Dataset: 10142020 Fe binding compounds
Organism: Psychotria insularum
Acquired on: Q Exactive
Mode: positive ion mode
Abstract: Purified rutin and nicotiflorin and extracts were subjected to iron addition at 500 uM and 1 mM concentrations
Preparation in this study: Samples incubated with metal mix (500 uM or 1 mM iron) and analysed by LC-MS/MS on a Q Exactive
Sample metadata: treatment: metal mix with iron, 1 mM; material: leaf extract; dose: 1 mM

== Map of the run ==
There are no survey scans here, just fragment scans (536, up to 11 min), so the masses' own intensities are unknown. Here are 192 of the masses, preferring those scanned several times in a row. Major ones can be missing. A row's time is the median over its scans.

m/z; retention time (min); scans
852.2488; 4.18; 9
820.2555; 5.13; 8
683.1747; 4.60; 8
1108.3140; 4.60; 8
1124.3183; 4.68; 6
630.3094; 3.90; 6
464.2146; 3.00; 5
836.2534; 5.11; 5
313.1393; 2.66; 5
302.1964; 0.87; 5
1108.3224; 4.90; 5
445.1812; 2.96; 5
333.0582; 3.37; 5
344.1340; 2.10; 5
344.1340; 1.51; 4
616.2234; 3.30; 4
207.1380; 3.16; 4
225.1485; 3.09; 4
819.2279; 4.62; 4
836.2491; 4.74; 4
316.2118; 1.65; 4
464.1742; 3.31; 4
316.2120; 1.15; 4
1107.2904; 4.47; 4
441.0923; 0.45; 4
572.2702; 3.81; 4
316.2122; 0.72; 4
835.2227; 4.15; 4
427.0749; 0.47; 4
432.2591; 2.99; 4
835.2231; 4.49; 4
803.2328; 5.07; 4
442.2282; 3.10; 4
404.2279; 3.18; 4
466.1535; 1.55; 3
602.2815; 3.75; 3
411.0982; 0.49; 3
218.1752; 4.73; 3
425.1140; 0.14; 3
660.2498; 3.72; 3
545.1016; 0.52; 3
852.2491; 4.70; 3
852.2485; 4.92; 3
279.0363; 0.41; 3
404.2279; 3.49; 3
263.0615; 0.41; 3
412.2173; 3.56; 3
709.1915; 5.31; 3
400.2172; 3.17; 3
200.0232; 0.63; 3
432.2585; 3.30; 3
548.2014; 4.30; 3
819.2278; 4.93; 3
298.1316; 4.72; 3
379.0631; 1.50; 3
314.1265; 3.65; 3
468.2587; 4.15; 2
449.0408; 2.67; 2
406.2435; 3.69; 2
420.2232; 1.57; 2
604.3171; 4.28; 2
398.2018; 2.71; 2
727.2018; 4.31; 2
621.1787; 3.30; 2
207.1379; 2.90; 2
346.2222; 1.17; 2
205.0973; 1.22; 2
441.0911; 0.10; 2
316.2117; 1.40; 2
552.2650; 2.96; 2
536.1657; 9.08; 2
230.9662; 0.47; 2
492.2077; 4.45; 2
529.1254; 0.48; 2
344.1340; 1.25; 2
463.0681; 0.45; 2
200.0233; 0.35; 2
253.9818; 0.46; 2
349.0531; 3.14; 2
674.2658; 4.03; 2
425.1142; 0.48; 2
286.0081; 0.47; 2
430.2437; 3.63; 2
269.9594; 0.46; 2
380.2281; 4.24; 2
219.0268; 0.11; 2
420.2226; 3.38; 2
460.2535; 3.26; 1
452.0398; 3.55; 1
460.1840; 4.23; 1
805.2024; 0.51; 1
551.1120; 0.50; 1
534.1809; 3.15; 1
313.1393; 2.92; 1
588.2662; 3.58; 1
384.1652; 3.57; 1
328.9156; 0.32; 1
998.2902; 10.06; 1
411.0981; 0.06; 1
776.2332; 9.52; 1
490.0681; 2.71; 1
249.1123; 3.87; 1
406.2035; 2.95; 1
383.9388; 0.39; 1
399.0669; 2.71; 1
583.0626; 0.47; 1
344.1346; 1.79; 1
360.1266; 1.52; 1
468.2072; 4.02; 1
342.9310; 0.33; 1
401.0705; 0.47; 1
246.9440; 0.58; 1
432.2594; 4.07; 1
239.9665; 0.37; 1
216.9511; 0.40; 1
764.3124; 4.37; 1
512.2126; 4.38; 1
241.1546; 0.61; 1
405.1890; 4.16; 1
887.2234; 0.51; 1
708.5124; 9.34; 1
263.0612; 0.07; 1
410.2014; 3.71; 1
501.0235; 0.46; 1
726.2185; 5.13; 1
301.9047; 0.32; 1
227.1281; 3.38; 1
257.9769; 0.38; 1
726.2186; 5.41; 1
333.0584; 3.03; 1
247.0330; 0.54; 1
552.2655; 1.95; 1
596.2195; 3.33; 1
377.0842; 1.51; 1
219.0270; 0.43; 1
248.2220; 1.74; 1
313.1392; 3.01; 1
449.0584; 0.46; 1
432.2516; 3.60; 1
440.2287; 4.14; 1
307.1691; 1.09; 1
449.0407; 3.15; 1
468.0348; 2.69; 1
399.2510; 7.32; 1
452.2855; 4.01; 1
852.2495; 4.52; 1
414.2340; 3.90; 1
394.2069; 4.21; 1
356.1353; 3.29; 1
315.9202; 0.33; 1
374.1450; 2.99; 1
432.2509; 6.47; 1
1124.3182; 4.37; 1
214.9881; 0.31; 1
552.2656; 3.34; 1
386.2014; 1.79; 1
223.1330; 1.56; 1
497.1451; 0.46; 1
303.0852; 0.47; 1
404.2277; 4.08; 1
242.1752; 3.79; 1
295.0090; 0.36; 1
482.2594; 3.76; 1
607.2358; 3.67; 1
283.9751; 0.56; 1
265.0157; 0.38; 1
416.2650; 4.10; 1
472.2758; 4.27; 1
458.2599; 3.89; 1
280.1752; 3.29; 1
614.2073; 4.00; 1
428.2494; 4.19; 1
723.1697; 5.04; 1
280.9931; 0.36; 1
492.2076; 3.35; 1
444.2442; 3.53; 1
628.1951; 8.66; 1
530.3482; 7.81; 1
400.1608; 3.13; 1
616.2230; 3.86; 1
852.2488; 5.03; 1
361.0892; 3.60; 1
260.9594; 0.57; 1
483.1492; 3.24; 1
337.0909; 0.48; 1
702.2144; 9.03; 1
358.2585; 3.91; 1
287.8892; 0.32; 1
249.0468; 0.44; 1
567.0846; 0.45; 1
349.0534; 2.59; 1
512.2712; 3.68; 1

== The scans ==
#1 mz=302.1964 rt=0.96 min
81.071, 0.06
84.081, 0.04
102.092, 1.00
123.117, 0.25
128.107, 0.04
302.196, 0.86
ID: [M+H]+ of C15H27NO5; best candidate, uncertain: CC1(C)CC(OC(=O)CCC(=O)O)CC(C)(C)N1CCO. Estimated probability 0.66.
Ranked candidates for C15H27NO5 [M+H]+:
- CC1(C)CC(OC(=O)CCC(=O)O)CC(C)(C)N1CCO: 0.66
- CC1(C)CC(O)CC(C)(C)N1CCOC(=O)CCC(=O)O: 0.05
- CCON1C(C)(C)CC(OC(=O)CCC(=O)O)CC1(C)C: 0.04
- CC(O)N1C(C)(C)CC(OC(=O)CCC(=O)O)CC1(C)C: 0.03
- something else: 0.22
Peak formulas, by exact mass:
- 81.071 = C6H9+
- 102.092 = C5H12NO+
- 123.117 = C9H15+
- 128.107 = C7H14NO+
- 302.196 = C15H28NO5+ (precursor)

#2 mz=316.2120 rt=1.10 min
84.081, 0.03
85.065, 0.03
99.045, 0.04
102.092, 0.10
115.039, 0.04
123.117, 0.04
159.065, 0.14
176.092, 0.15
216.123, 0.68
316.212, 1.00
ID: [M+H]+ of C16H29NO5; best candidate, uncertain: COC(=O)CCC(=O)OCCN1C(C)(C)CC(O)CC1(C)C. Estimated probability 0.66.
Ranked candidates for C16H29NO5 [M+H]+:
- COC(=O)CCC(=O)OCCN1C(C)(C)CC(O)CC1(C)C: 0.66
- C=C(CC(=O)OC)OOCCN1C(C)(C)CC(O)CC1(C)C: 0.06
- COC(=O)CCC(=O)OCCN1C(C)(C)CCC(O)C1(C)C: 0.03
- something else: 0.25
Peak formulas, by exact mass:
- 84.081 = C5H10N+
- 85.065 = C5H9O+
- 99.045 = C5H7O2+
- 102.092 = C5H12NO+
- 115.039 = C5H7O3+
- 123.117 = C9H15+
- 159.065 = C7H11O4+
- 176.092 = C7H14NO4+
- 216.123 = C10H18NO4+
- 316.212 = C16H30NO5+ (precursor)

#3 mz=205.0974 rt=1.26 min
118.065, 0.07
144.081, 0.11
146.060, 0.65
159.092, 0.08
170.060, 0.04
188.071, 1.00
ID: Level 2: Tryptophan | C11H12N2O2 | [M+H]+ | NC(Cc1c[nH]c2ccccc12)C(=O)O Alternative with the same formula: O=C(O)CNCc1c[nH]c2ccccc12. Class: Indoles and derivatives.
Peak formulas, by exact mass:
- 118.065 = C8H8N+ loss of C3H5NO2
- 144.081 = C10H10N+ loss of CH3NO2
- 146.060 = C9H8NO+ loss of C2H5NO
- 159.092 = C10H11N2+ loss of CH2O2
- 170.060 = C11H8NO+ loss of H2O + NH3
- 188.071 = C11H10NO2+ loss of NH3

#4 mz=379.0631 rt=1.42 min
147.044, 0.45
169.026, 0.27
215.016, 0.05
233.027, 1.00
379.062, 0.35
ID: [M+Na]+ of C15H16O10; best candidate, uncertain: Coumaroyl + C6H9O8, O=C(C=Cc1ccc(O)cc1)OC(C(=O)O)C(O)C(O)C(O)C(=O)O. Estimated probability 0.67.
Ranked candidates for C15H16O10 [M+Na]+:
- Coumaroyl + C6H9O8, O=C(C=Cc1ccc(O)cc1)OC(C(=O)O)C(O)C(O)C(O)C(=O)O: 0.67
- something else: 0.33
Peak formulas, by exact mass:
- 147.044 = C9H7O2+
- 169.026 = C9H6NaO2+
- 215.016 = C6H8NaO7+
- 233.027 = C6H10NaO8+
- 379.062 = C15H16NaO10+ (precursor)

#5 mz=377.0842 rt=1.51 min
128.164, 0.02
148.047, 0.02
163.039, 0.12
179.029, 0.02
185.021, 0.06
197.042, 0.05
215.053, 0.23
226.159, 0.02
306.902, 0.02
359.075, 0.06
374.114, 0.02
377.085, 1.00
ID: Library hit: Chlorogenic Acid; C16H18O9; [M+Na]+; C1(OC(=O)C=Cc2ccc(O)c(O)c2)CC(O)(C(=O)O)CC(O)C1O. Class: Organooxygen compounds.
Peak formulas, by exact mass:
- 163.039 = C9H7O3+ caffeoyl acylium
- 185.021 = C9H6NaO3+
- 197.042 = C7H10NaO5+
- 215.053 = C7H12NaO6+
- 359.075 = C16H16NaO8+ loss of H2O
- 377.085 = C16H18NaO9+ (precursor)

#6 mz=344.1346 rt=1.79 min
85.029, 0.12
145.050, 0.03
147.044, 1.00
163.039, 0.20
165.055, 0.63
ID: Tentatively Coumaroyl Hexoside, O=C(C=Cc1ccc(O)cc1)OC1OC(CO)C(O)C(O)C1O or a related isomer (C15H18O8, [M+NH4]+). Estimated probability 0.56.
Peak formulas, by exact mass:
- 85.029 = C4H5O2+
- 147.044 = C9H7O2+
- 163.039 = C9H7O3+
- 165.055 = C9H9O3+

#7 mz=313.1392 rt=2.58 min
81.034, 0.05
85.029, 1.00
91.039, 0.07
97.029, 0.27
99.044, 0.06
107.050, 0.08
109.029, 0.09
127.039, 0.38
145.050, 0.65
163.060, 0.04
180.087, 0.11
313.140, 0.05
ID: Likely Prulaurasin, N#CC(OC1OC(CO)C(O)C(O)C1O)c1ccccc1 or a close isomer (C14H17NO6, [M+NH4]+). Estimated probability 0.84. Likely class: Organooxygen compounds.
Peak formulas, by exact mass:
- 81.034 = C5H5O+
- 85.029 = C4H5O2+
- 91.039 = C3H7O3+
- 97.029 = C5H5O2+
- 99.044 = C5H7O2+
- 107.050 = C7H7O+
- 109.029 = C6H5O2+
- 127.039 = C6H7O3+
- 145.050 = C6H9O4+
- 180.087 = C6H14NO5+
- 313.140 = C14H21N2O6+ (precursor)

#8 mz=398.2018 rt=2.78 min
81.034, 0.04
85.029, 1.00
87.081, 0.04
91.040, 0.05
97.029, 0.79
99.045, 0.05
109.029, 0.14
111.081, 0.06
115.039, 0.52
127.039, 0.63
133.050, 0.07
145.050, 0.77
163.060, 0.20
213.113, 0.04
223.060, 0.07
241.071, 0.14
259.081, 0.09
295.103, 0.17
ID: Tentatively C=C(C)CCOC1OC(COC2OCC(O)C(O)C2O)C(O)C(O)C1O or a related isomer (C16H28O10, [M+NH4]+). Estimated probability 0.52. Likely class: Fatty Acyls.
Ranked candidates for C16H28O10 [M+NH4]+:
- C=C(C)CCOC1OC(COC2OCC(O)C(O)C2O)C(O)C(O)C1O: 0.08
- C=C(C)CCOC1OC(COC2OC(CO)C(O)C2O)C(O)C(O)C1O: 0.05
- CCC=CCOC1OC(COC2OCC(O)C(O)C2O)C(O)C(O)C1O: 0.05
- something else: 0.82
Peak formulas, by exact mass:
- 81.034 = C5H5O+
- 85.029 = C4H5O2+
- 91.040 = C3H7O3+
- 97.029 = C5H5O2+
- 99.045 = C5H7O2+
- 109.029 = C6H5O2+
- 111.081 = C7H11O+
- 115.039 = C5H7O3+
- 127.039 = C6H7O3+
- 133.050 = C5H9O4+
- 145.050 = C6H9O4+
- 163.060 = C6H11O5+
- 295.103 = C11H19O9+

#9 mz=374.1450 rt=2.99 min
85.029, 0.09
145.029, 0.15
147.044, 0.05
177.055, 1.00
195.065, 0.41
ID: Tentatively COc1cc(C=CC(=O)O)ccc1OC1OC(CO)C(O)C(O)C1O or a related isomer (C16H20O9, [M+NH4]+). Estimated probability 0.61. Likely class: Organooxygen compounds.
Peak formulas, by exact mass:
- 85.029 = C4H5O2+
- 145.029 = C9H5O2+
- 147.044 = C9H7O2+
- 177.055 = C10H9O3+
- 195.065 = C10H11O4+

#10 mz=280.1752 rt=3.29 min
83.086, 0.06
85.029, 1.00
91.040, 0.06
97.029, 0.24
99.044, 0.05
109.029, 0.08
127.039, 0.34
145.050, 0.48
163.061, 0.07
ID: Tentatively CCC=CCCOC1OC(CO)C(O)C(O)C1O or a related isomer (C12H22O6, [M+NH4]+). Estimated probability 0.60.
Peak formulas, by exact mass:
- 83.086 = C6H11+
- 85.029 = C4H5O2+
- 91.040 = C3H7O3+
- 97.029 = C5H5O2+
- 99.044 = C5H7O2+
- 109.029 = C6H5O2+
- 127.039 = C6H7O3+
- 145.050 = C6H9O4+
- 163.061 = C6H11O5+

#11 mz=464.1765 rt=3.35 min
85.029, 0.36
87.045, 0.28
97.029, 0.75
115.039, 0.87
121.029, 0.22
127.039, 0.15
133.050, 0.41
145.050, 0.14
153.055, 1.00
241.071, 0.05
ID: Formula C19H26O12, ion [M+NH4]+. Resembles Gaultherin (C1(O)C(COC2OCC(O)C(O)C2O)OC(Oc2ccccc2C(=O)OC)C(O)C1O) but not peak for peak; possibly an isomer.
Peak formulas, by exact mass:
- 85.029 = C4H5O2+
- 87.045 = C4H7O2+
- 97.029 = C5H5O2+
- 115.039 = C5H7O3+
- 121.029 = C7H5O2+
- 127.039 = C6H7O3+
- 133.050 = C5H9O4+
- 145.050 = C6H9O4+
- 153.055 = C8H9O3+
- 241.071 = C11H13O6+

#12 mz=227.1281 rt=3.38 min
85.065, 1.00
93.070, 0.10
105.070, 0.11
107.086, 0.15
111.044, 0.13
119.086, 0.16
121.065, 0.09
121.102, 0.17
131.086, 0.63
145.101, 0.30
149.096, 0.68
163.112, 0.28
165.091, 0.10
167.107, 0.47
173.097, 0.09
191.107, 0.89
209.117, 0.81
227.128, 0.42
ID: Tentative: 12-hydroxyjasmonic acid (C12H18O4, [M+H]+), O=C(O)CC1CCC(=O)C1CC=CCCO, or a close isomer.
Peak formulas, by exact mass:
- 85.065 = C5H9O+
- 93.070 = C7H9+
- 105.070 = C8H9+
- 107.086 = C8H11+
- 111.044 = C6H7O2+
- 119.086 = C9H11+
- 121.065 = C8H9O+
- 121.102 = C9H13+
- 131.086 = C10H11+
- 145.101 = C11H13+
- 149.096 = C10H13O+ loss of C2H6O3
- 163.112 = C11H15O+ loss of CH2O2 + H2O
- 165.091 = C10H13O2+ loss of C2H6O2
- 167.107 = C10H15O2+ loss of C2H4O2
- 173.097 = C12H13O+ loss of 3 H2O
- 191.107 = C12H15O2+ loss of 2 H2O
- 209.117 = C12H17O3+ loss of H2O
- 227.128 = C12H19O4+ (precursor)

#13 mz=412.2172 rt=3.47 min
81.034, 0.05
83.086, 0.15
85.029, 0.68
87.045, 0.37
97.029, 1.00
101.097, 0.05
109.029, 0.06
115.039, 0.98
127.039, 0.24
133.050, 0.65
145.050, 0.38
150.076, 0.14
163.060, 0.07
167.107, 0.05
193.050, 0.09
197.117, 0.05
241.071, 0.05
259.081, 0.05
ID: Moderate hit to 3-Hexenylvicianoside, O1CC(O)C(O)C(O)C1OCC1OC(OCCC=CCC)C(O)C(O)C1O; C17H30O10 as [M+NH4]+. The formula is firmer than the structure.
Peak formulas, by exact mass:
- 83.086 = C6H11+
- 85.029 = C4H5O2+
- 97.029 = C5H5O2+
- 101.097 = C6H13O+
- 109.029 = C6H5O2+
- 115.039 = C5H7O3+
- 127.039 = C6H7O3+
- 133.050 = C5H9O4+
- 145.050 = C6H9O4+
- 150.076 = C5H12NO4+
- 163.060 = C6H11O5+
- 193.050 = C10H9O4+
- 197.117 = C11H17O3+

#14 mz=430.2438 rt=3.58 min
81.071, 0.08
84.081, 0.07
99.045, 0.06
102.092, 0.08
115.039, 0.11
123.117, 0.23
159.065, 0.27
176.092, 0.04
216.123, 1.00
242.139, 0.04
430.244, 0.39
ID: [M+H]+ of C21H35NO8, probably COC(=O)CCC(=O)OCCN1C(C)(C)CC(OC(=O)CCC(=O)OC)CC1(C)C. Estimated probability 0.78. Likely class: Carboxylic acids and derivatives.
Ranked candidates for C21H35NO8 [M+H]+:
- COC(=O)CCC(=O)OCCN1C(C)(C)CC(OC(=O)CCC(=O)OC)CC1(C)C: 0.78
- something else: 0.22
Peak formulas, by exact mass:
- 81.071 = C6H9+
- 84.081 = C5H10N+ tetrahydropyridinium (piperidine type)
- 99.045 = C5H7O2+
- 102.092 = C5H12NO+
- 115.039 = C5H7O3+
- 123.117 = C9H15+
- 159.065 = C7H11O4+
- 216.123 = C10H18NO4+
- 242.139 = C12H20NO4+
- 430.244 = C21H36NO8+ (precursor)

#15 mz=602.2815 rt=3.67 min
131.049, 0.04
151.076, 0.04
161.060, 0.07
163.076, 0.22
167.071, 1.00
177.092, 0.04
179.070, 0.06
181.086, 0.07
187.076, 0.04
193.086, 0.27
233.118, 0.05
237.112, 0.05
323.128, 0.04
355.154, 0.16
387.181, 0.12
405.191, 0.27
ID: Tentatively COc1cc(CC(CO)C(COC2OC(CO)C(O)C(O)C2O)Cc2cc(OC)c(O)c(OC)c2)cc(OC)c1O or a related isomer (C28H40O13, [M+NH4]+). Estimated probability 0.51. Likely class: Lignan glycosides.
Ranked candidates for C28H40O13 [M+NH4]+:
- COc1cc(CC(CO)C(COC2OC(CO)C(O)C(O)C2O)Cc2cc(OC)c(O)c(OC)c2)cc(OC)c1O: 0.23
- COCC(Cc1cc(OC)c(O)c(OC)c1)C(COC1OC(CO)C(O)C(O)C1O)Cc1cc(O)c(O)c(OC)c1: 0.04
- COc1cc(CC(CO)C(CO)Cc2cc(OC)c(OC3OC(CO)C(O)C(O)C3O)c(OC)c2)cc(OC)c1O: 0.03
- something else: 0.70
Peak formulas, by exact mass:
- 131.049 = C9H7O+
- 151.076 = C9H11O2+
- 161.060 = C10H9O2+
- 163.076 = C10H11O2+
- 167.071 = C9H11O3+
- 177.092 = C11H13O2+
- 179.070 = C10H11O3+
- 181.086 = C10H13O3+
- 193.086 = C11H13O3+
- 233.118 = C14H17O3+
- 237.112 = C13H17O4+
- 323.128 = C20H19O4+
- 405.191 = C22H29O7+

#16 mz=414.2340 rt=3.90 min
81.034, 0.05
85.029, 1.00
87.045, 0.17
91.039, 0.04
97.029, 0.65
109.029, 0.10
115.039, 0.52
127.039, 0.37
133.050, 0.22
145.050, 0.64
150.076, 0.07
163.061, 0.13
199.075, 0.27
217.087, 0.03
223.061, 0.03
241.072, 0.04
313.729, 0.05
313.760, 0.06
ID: Tentatively hexyl 6-O-pentopyranosylhexopyranoside, CCCCCCOC1OC(COC2OCC(O)C(O)C2O)C(O)C(O)C1O or a related isomer (C17H32O10, [M+NH4]+). Estimated probability 0.53. Likely class: Fatty Acyls.
Ranked candidates for C17H32O10 [M+NH4]+:
- hexyl 6-O-pentopyranosylhexopyranoside, CCCCCCOC1OC(COC2OCC(O)C(O)C2O)C(O)C(O)C1O: 0.42
- 1-Hexanol arabinosylglucoside, CCCCCCOC1OC(COC2OC(CO)C(O)C2O)C(O)C(O)C1O: 0.09
- something else: 0.49
Peak formulas, by exact mass:
- 81.034 = C5H5O+
- 85.029 = C4H5O2+
- 87.045 = C4H7O2+
- 97.029 = C5H5O2+
- 109.029 = C6H5O2+
- 115.039 = C5H7O3+
- 127.039 = C6H7O3+
- 133.050 = C5H9O4+
- 145.050 = C6H9O4+
- 150.076 = C5H12NO4+
- 163.061 = C6H11O5+
- 199.075 = C13H11O2+

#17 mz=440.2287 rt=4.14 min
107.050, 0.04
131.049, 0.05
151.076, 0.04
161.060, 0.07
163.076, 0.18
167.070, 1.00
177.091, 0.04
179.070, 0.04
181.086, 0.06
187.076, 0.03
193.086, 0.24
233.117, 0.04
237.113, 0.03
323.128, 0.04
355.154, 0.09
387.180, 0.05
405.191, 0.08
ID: [M+NH4]+ of C22H30O8; best candidate, uncertain: 5,5'-Dimethoxysecoisolariciresinol, COc1cc(CC(CO)C(CO)Cc2cc(OC)c(O)c(OC)c2)cc(OC)c1O. Estimated probability 0.54. Likely class: Dibenzylbutane lignans.
Ranked candidates for C22H30O8 [M+NH4]+:
- 5,5'-Dimethoxysecoisolariciresinol, COc1cc(CC(CO)C(CO)Cc2cc(OC)c(O)c(OC)c2)cc(OC)c1O: 0.54
- something else: 0.46
Peak formulas, by exact mass:
- 107.050 = C7H7O+
- 131.049 = C9H7O+
- 151.076 = C9H11O2+
- 161.060 = C10H9O2+
- 163.076 = C10H11O2+
- 167.070 = C9H11O3+
- 181.086 = C10H13O3+
- 193.086 = C11H13O3+
- 355.154 = C21H23O5+
- 387.180 = C22H27O6+ loss of 2 H2O + NH3
- 405.191 = C22H29O7+ loss of H2O + NH3

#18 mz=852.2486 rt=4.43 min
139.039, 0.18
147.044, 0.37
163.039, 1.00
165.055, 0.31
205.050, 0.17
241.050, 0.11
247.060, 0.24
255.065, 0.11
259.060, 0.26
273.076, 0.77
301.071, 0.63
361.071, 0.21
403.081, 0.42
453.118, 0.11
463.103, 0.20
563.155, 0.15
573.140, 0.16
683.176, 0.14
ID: Ion C45H42NO16+, likely [M+NH4]+ of C45H38O16; structure open. Estimated probability 0.98. Likely class: Flavonoids.
Ranked candidates for C45H38O16 [M+NH4]+:
- Fisetinidol-(4beta->8)-catechin-(6->4beta)-ent-fisetinidol, Oc1ccc2c(c1)OC(c1ccc(O)c(O)c1)C(O)C2c1c(O)c2c(c(C3c4ccc(O)cc4OC(c4ccc(O)c(O)c4)C3O)c1O)OC(c1ccc(O)c(O)c1)C(O)C2: 0.19
- Oc1ccc(C2c3c(O)c(C4c5ccc(O)cc5OC(c5ccc(O)c(O)c5)C4O)c4c(c3OC(c3ccc(O)c(O)c3)C2O)CC(O)C(c2ccc(O)c(O)c2)O4)c(O)c1: 0.10
- Oc1ccc(C2c3c4c(c(O)c(C5c6ccc(O)cc6OC(c6ccc(O)c(O)c6)C5O)c3OC(c3ccc(O)c(O)c3)C2O)CC(O)C(c2ccc(O)c(O)c2)O4)c(O)c1: 0.03
- something else: 0.68
Peak formulas, by exact mass:
- 139.039 = C7H7O3+
- 147.044 = C9H7O2+
- 163.039 = C9H7O3+
- 165.055 = C9H9O3+
- 205.050 = C11H9O4+
- 241.050 = C14H9O4+
- 247.060 = C13H11O5+
- 255.065 = C15H11O4+
- 259.060 = C14H11O5+
- 273.076 = C15H13O5+
- 301.071 = C16H13O6+
- 361.071 = C21H13O6+
- 403.081 = C23H15O7+
- 453.118 = C24H21O9+
- 463.103 = C25H19O9+
- 563.155 = C30H27O11+
- 573.140 = C31H25O11+
- 683.176 = C37H31O13+

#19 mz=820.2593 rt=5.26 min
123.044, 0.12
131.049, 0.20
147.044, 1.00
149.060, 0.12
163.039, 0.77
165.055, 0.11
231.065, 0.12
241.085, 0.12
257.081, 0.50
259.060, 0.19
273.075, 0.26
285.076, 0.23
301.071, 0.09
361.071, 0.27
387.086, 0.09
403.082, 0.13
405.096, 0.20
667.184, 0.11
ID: Ion C45H42NO14+, likely [M+NH4]+ of C45H38O14; structure open. Estimated probability 0.95.
Peak formulas, by exact mass:
- 123.044 = C7H7O2+
- 131.049 = C9H7O+
- 147.044 = C9H7O2+
- 149.060 = C9H9O2+
- 163.039 = C9H7O3+
- 165.055 = C9H9O3+
- 231.065 = C13H11O4+
- 257.081 = C15H13O4+
- 259.060 = C14H11O5+
- 273.075 = C15H13O5+
- 285.076 = C16H13O5+
- 301.071 = C16H13O6+
- 361.071 = C21H13O6+
- 387.086 = C23H15O6+
- 403.082 = C23H15O7+
- 667.184 = C37H31O12+

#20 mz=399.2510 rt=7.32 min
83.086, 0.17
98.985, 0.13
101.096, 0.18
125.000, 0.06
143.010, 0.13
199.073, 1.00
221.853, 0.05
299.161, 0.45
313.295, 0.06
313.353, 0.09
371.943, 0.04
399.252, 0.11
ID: [M+H]+ of Tri(butoxyethyl)phosphate (C18H39O7P); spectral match. CCCCOCCOP(=O)(OCCOCCCC)OCCOCCCC.
Peak formulas, by exact mass:
- 83.086 = C6H11+
- 98.985 = H4O4P+
- 101.096 = C6H13O+
- 125.000 = C2H6O4P+
- 143.010 = C2H8O5P+
- 199.073 = C6H16O5P+
- 299.161 = C12H28O6P+
- 399.252 = C18H40O7P+ (precursor)

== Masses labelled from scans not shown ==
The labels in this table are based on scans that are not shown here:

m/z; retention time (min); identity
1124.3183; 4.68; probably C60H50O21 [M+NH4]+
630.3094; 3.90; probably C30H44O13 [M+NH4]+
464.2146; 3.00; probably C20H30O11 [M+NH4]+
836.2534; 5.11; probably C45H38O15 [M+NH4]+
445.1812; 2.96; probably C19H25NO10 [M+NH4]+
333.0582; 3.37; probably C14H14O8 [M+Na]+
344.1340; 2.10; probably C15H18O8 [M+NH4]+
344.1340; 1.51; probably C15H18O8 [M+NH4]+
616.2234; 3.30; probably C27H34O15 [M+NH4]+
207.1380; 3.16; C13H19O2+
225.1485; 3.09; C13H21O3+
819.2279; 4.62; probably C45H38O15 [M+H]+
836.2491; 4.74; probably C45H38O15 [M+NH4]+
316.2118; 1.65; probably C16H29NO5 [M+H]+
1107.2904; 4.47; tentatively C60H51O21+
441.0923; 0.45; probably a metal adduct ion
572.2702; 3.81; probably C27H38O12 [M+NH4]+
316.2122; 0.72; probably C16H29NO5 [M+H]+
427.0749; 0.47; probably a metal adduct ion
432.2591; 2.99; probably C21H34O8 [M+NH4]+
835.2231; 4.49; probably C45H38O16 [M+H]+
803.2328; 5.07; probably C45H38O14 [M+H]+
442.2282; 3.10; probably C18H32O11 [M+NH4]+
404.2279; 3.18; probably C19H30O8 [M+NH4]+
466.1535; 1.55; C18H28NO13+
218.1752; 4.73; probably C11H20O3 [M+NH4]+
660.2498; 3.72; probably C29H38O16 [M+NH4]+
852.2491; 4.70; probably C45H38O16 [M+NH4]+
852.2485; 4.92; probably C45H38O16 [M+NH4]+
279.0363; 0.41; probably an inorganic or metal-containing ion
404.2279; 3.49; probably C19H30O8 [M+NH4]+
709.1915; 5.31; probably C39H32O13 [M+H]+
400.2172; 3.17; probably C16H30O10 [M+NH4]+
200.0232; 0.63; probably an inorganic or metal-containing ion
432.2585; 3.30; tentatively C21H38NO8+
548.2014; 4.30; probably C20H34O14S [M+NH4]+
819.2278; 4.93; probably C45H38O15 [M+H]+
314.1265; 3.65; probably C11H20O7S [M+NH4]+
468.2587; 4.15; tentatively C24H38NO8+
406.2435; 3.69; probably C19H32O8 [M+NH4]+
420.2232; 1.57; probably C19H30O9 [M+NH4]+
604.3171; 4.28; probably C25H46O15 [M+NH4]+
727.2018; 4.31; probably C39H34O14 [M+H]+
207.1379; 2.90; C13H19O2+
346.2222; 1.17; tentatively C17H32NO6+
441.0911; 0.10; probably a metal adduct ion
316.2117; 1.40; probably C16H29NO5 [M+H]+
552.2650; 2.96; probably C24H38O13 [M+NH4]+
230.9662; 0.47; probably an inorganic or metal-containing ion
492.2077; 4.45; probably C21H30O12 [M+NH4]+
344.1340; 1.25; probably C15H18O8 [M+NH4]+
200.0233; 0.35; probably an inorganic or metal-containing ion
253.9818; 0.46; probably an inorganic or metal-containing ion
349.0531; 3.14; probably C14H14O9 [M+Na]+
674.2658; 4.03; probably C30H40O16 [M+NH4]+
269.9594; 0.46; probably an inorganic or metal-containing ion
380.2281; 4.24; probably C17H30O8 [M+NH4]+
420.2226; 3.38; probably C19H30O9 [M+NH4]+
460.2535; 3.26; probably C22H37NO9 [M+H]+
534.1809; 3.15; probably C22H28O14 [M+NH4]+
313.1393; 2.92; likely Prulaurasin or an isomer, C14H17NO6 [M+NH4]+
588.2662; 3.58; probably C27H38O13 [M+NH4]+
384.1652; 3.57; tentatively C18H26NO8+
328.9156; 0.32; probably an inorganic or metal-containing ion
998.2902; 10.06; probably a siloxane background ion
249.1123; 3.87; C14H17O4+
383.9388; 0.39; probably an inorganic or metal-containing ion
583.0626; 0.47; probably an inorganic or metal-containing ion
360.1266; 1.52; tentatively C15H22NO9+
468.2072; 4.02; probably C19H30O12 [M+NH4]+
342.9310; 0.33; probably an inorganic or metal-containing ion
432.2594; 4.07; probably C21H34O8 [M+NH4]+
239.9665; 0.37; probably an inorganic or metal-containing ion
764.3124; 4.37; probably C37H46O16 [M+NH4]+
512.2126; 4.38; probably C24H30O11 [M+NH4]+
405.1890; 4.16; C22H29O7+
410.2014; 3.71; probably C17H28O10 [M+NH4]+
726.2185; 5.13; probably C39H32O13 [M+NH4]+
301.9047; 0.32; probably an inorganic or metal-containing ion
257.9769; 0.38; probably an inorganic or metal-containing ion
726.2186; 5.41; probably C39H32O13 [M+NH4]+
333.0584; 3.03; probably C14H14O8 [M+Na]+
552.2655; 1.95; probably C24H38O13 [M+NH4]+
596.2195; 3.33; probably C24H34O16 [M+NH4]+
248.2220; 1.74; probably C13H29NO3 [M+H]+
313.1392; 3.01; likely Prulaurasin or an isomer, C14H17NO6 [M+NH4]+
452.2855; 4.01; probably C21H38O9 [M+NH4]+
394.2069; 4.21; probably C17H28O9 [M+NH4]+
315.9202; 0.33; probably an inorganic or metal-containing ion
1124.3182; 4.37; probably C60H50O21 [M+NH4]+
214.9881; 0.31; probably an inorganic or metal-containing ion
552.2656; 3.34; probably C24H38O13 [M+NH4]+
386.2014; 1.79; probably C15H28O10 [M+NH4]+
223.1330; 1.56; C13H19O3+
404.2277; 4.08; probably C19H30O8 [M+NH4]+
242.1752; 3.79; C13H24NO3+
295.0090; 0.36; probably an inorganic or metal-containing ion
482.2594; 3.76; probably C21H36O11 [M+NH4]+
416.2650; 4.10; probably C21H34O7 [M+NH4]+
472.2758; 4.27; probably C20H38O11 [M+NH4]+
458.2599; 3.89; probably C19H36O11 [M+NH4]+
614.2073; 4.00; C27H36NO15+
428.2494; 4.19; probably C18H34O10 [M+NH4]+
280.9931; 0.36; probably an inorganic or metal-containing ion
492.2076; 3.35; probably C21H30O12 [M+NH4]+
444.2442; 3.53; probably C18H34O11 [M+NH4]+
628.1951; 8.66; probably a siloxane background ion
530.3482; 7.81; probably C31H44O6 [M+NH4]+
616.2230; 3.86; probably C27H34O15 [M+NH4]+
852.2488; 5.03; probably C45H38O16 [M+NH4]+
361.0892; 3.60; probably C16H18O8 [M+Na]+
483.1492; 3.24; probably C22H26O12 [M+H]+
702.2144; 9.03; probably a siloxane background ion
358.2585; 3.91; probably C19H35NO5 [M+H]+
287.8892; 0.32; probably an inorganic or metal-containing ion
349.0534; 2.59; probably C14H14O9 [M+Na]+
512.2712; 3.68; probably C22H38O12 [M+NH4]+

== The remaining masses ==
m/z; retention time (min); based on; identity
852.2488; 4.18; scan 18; probably C45H38O16 [M+NH4]+
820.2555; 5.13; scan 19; probably C45H38O14 [M+NH4]+
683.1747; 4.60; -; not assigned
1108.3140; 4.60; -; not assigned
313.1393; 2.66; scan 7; likely Prulaurasin or an isomer, C14H17NO6 [M+NH4]+
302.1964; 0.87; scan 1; tentatively CC1(C)CC(OC(=O)CCC(=O)O)CC(C)(C)N1CCO, C15H27NO5 [M+H]+, usually a lab contaminant
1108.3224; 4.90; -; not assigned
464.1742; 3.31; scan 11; tentatively Gaultherin or an isomer, C19H26O12 [M+NH4]+
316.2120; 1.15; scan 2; tentatively COC(=O)CCC(=O)OCCN1C(C)(C)CC(O)CC1(C)C, C16H29NO5 [M+H]+, usually a lab contaminant
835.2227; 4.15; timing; probably [M+H]+ of the molecule that gives 852.2488 (C45H38O16)
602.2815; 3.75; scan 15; tentatively COc1cc(CC(CO)C(COC2OC(CO)C(O)C(O)C2O)Cc2cc(OC)c(O)c(OC)c2)cc(OC)c1O or an isomer, C28H40O13 [M+NH4]+
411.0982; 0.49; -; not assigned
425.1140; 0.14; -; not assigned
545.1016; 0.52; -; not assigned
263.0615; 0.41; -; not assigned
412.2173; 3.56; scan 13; tentatively 3-Hexenylvicianoside or an isomer, C17H30O10 [M+NH4]+
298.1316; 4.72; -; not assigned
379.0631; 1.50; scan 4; tentatively Coumaroyl + C6H9O8, C15H16O10 [M+Na]+
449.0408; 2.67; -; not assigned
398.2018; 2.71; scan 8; tentatively C=C(C)CCOC1OC(COC2OCC(O)C(O)C2O)C(O)C(O)C1O or an isomer, C16H28O10 [M+NH4]+
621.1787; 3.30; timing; probably [M+Na]+ of the molecule that gives 616.2234 (C27H34O15)
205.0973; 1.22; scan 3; putatively Tryptophan or an isomer, C11H12N2O2 [M+H]+
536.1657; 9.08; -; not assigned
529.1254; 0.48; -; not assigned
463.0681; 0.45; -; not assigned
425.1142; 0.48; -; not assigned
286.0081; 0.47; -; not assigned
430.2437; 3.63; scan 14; likely COC(=O)CCC(=O)OCCN1C(C)(C)CC(OC(=O)CCC(=O)OC)CC1(C)C, C21H35NO8 [M+H]+, usually a lab contaminant
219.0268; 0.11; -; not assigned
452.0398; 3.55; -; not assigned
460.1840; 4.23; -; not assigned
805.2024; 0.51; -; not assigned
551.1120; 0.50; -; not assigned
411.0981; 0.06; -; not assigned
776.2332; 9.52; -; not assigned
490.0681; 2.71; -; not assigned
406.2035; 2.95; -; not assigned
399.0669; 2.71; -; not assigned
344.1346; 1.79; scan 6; tentatively Coumaroyl Hexoside or an isomer, C15H18O8 [M+NH4]+
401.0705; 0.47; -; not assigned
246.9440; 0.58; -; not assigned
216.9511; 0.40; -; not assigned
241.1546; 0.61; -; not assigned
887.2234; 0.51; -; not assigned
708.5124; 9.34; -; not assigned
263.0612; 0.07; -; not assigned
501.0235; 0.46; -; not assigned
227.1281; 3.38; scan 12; tentatively 12-hydroxyjasmonic acid or an isomer, C12H18O4 [M+H]+
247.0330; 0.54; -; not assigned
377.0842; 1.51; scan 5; putatively Chlorogenic Acid, C16H18O9 [M+Na]+
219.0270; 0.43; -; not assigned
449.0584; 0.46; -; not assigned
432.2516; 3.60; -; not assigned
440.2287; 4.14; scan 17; tentatively 5,5'-Dimethoxysecoisolariciresinol, C22H30O8 [M+NH4]+
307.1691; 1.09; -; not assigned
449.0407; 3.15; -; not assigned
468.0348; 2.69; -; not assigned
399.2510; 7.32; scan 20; putatively Tri(butoxyethyl)phosphate, C18H39O7P [M+H]+, usually a lab contaminant
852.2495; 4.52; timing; probably [M+NH4]+ of the molecule that gives 835.2231 (C45H38O16)
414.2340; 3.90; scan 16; tentatively hexyl 6-O-pentopyranosylhexopyranoside or an isomer, C17H32O10 [M+NH4]+
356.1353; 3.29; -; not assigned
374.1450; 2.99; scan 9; tentatively COc1cc(C=CC(=O)O)ccc1OC1OC(CO)C(O)C(O)C1O or an isomer, C16H20O9 [M+NH4]+
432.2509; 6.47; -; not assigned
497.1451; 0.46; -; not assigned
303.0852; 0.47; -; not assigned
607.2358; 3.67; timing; probably [M+Na]+ of the molecule that gives 602.2815 (C28H40O13)
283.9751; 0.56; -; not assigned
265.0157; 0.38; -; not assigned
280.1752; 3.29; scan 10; tentatively CCC=CCCOC1OC(CO)C(O)C(O)C1O or an isomer, C12H22O6 [M+NH4]+
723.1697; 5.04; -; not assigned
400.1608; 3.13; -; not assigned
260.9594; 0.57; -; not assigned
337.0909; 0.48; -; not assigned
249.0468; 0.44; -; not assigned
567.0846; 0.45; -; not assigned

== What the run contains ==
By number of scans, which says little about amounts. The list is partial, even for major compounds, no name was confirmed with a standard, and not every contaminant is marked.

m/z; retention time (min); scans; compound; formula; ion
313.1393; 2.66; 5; likely Prulaurasin or an isomer; C14H17NO6; [M+NH4]+
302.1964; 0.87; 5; tentatively CC1(C)CC(OC(=O)CCC(=O)O)CC(C)(C)N1CCO, usually a lab contaminant; C15H27NO5; [M+H]+
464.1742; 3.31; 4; tentatively Gaultherin or an isomer; C19H26O12; [M+NH4]+
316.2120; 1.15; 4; tentatively COC(=O)CCC(=O)OCCN1C(C)(C)CC(O)CC1(C)C, usually a lab contaminant; C16H29NO5; [M+H]+
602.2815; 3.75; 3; tentatively COc1cc(CC(CO)C(COC2OC(CO)C(O)C(O)C2O)Cc2cc(OC)c(O)c(OC)c2)cc(OC)c1O or an isomer; C28H40O13; [M+NH4]+
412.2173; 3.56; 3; tentatively 3-Hexenylvicianoside or an isomer; C17H30O10; [M+NH4]+
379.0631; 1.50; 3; tentatively Coumaroyl + C6H9O8; C15H16O10; [M+Na]+
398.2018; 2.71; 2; tentatively C=C(C)CCOC1OC(COC2OCC(O)C(O)C2O)C(O)C(O)C1O or an isomer; C16H28O10; [M+NH4]+
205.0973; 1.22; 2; putatively Tryptophan or an isomer; C11H12N2O2; [M+H]+
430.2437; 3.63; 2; likely COC(=O)CCC(=O)OCCN1C(C)(C)CC(OC(=O)CCC(=O)OC)CC1(C)C, usually a lab contaminant; C21H35NO8; [M+H]+
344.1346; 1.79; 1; tentatively Coumaroyl Hexoside or an isomer; C15H18O8; [M+NH4]+
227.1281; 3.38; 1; tentatively 12-hydroxyjasmonic acid or an isomer; C12H18O4; [M+H]+
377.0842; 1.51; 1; putatively Chlorogenic Acid; C16H18O9; [M+Na]+
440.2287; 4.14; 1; tentatively 5,5'-Dimethoxysecoisolariciresinol; C22H30O8; [M+NH4]+
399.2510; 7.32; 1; putatively Tri(butoxyethyl)phosphate, usually a lab contaminant; C18H39O7P; [M+H]+
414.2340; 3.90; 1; tentatively hexyl 6-O-pentopyranosylhexopyranoside or an isomer; C17H32O10; [M+NH4]+
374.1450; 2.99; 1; tentatively COc1cc(C=CC(=O)O)ccc1OC1OC(CO)C(O)C(O)C1O or an isomer; C16H20O9; [M+NH4]+
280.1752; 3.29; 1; tentatively CCC=CCCOC1OC(CO)C(O)C(O)C1O or an isomer; C12H22O6; [M+NH4]+